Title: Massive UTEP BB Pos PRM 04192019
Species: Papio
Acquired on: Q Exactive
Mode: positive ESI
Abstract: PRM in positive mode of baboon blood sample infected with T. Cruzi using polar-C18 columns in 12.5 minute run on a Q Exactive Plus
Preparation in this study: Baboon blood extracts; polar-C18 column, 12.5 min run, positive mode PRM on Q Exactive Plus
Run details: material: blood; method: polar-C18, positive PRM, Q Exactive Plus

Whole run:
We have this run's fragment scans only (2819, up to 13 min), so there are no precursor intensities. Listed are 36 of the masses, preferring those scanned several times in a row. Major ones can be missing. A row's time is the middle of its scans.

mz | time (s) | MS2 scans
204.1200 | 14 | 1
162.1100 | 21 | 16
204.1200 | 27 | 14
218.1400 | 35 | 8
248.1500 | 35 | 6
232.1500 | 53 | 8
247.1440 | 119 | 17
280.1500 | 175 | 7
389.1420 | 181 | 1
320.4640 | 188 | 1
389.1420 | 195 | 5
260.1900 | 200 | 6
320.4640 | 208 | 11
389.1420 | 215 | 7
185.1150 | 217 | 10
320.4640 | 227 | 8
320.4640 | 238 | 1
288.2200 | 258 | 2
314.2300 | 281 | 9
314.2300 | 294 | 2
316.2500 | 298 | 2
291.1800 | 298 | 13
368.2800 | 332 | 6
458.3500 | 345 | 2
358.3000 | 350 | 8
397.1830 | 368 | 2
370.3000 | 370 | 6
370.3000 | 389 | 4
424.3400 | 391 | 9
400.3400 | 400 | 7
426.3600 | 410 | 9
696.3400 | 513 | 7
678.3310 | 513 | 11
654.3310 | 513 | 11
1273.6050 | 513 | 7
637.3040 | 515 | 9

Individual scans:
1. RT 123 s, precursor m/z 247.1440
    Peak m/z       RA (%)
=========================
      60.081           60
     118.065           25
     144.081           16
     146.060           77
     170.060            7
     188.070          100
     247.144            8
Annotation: [M+H]+, C14H18N2O2, C[N+](C)(C)C(Cc1c[nH]c2ccccc12)C(=O)[O-], Hypaphorine [level 2].
Peak formulas, by exact mass: 60.081: C3H10N+ protonated trimethylamine; 118.065: C8H8N+ (*c1c[nH]c2ccccc12); 144.081: C10H10N+; 146.060: C9H8NO+; 170.060: C11H8NO+; 188.070: C11H10NO2+ loss of C3H9N; 247.144: C14H19N2O2+ precursor

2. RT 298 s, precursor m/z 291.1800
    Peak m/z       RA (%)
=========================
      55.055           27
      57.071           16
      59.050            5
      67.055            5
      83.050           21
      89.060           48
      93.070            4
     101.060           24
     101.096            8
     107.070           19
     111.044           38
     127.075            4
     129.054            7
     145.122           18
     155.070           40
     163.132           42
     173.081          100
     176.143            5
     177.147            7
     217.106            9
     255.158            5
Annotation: C14H27O6+; most likely C14H26O6 as [M+H]+. No structure assigned. (p = 1.00).
Ranked candidates for C14H26O6 [M+H]+: 0.46 6-[2-(2-butoxyethoxy)ethoxy]-6-oxohexanoic acid, CCCCOCCOCCOC(=O)CCCCC(=O)O; 0.54 none of these
Peak formulas, by exact mass: 55.055: C4H7+; 57.071: C4H9+; 59.050: C3H7O+; 67.055: C5H7+; 83.050: C5H7O+; 89.060: C4H9O2+; 93.070: C7H9+; 101.060: C5H9O2+; 101.096: C6H13O+; 107.070: C4H11O3+; 111.044: C6H7O2+; 127.075: C7H11O2+; 129.054: C6H9O3+; 145.122: C8H17O2+; 155.070: C8H11O3+; 163.132: C8H19O3+; 173.081: C8H13O4+; 217.106: C10H17O5+ loss of C4H10O; 255.158: C14H23O4+ loss of 2 H2O

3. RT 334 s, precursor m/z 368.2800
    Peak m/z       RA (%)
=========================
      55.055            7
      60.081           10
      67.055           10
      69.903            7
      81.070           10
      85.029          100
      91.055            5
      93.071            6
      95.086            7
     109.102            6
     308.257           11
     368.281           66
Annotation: acylcarnitine; CAR 14:2; C21H37NO4; [M+H]+.
Peak formulas, by exact mass: 55.055: C4H7+; 60.081: C3H10N+; 67.055: C5H7+; 81.070: C6H9+; 85.029: C4H5O2+; 91.055: C7H7+; 93.071: C7H9+; 95.086: C7H11+; 109.102: C8H13+; 308.257: C19H34NO2+ loss of C2H4O2; 368.281: C21H38NO4+ precursor

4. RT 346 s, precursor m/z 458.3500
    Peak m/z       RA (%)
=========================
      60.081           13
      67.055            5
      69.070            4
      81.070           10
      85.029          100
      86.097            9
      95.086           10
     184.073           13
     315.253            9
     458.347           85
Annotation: CAR 18:1;O2, C25H47NO6, [M+H]+; acylcarnitine by its class-specific fragments.
Peak formulas, by exact mass: 60.081: C3H10N+; 67.055: C5H7+; 69.070: C5H9+; 81.070: C6H9+; 85.029: C4H5O2+; 86.097: C5H12N+; 95.086: C7H11+; 315.253: C18H35O4+; 458.347: C25H48NO6+ precursor

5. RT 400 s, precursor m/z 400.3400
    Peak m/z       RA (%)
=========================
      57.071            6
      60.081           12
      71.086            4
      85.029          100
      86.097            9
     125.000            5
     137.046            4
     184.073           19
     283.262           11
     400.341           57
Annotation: acylcarnitine; CAR 16:0; C23H45NO4; [M+H]+. Branching and the place of the chain on the backbone are not determined.
Peak formulas, by exact mass: 57.071: C4H9+; 60.081: C3H10N+; 71.086: C5H11+; 85.029: C4H5O2+; 86.097: C5H12N+; 283.262: C18H35O2+; 400.341: C23H46NO4+ precursor

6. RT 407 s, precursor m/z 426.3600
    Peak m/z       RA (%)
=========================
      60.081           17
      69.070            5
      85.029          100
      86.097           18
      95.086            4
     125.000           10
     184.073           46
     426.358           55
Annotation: Lipid: CAR 18:1 (C25H47NO4, [M+H]+).
Peak formulas, by exact mass: 60.081: C3H10N+; 69.070: C5H9+; 85.029: C4H5O2+; 86.097: C5H12N+; 95.086: C7H11+; 426.358: C25H48NO4+ precursor

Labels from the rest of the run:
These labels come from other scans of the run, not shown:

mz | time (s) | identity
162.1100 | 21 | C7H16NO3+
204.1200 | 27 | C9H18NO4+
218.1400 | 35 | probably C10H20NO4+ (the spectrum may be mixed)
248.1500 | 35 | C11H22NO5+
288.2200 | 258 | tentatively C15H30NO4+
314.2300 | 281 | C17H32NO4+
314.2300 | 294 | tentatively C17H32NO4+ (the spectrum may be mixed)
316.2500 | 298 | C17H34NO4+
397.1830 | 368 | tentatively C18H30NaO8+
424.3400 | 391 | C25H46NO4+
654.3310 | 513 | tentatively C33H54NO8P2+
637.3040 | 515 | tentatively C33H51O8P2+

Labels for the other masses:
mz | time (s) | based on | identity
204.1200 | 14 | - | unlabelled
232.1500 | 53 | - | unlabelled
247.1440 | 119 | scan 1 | putatively Hypaphorine, C14H18N2O2 [M+H]+
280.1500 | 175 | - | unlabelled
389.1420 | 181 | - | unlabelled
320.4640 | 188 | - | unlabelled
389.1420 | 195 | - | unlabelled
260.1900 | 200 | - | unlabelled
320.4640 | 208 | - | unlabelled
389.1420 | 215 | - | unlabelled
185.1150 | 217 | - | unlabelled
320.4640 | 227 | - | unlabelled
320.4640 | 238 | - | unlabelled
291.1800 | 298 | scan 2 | probably C14H26O6 [M+H]+
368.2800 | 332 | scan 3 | CAR 14:2, C21H37NO4 [M+H]+
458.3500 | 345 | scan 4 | CAR 18:1;O2, C25H47NO6 [M+H]+
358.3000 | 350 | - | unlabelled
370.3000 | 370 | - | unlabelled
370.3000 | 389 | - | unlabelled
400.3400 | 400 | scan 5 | CAR 16:0, C23H45NO4 [M+H]+
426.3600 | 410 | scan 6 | CAR 18:1, C25H47NO4 [M+H]+
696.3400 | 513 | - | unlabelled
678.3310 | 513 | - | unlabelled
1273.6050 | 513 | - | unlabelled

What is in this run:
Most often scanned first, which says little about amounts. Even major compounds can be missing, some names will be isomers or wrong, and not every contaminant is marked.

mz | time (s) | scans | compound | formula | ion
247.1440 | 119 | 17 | putatively Hypaphorine | C14H18N2O2 | [M+H]+
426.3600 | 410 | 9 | CAR 18:1 | C25H47NO4 | [M+H]+
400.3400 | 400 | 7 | CAR 16:0 | C23H45NO4 | [M+H]+
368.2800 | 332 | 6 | CAR 14:2 | C21H37NO4 | [M+H]+
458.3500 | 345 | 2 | CAR 18:1;O2 | C25H47NO6 | [M+H]+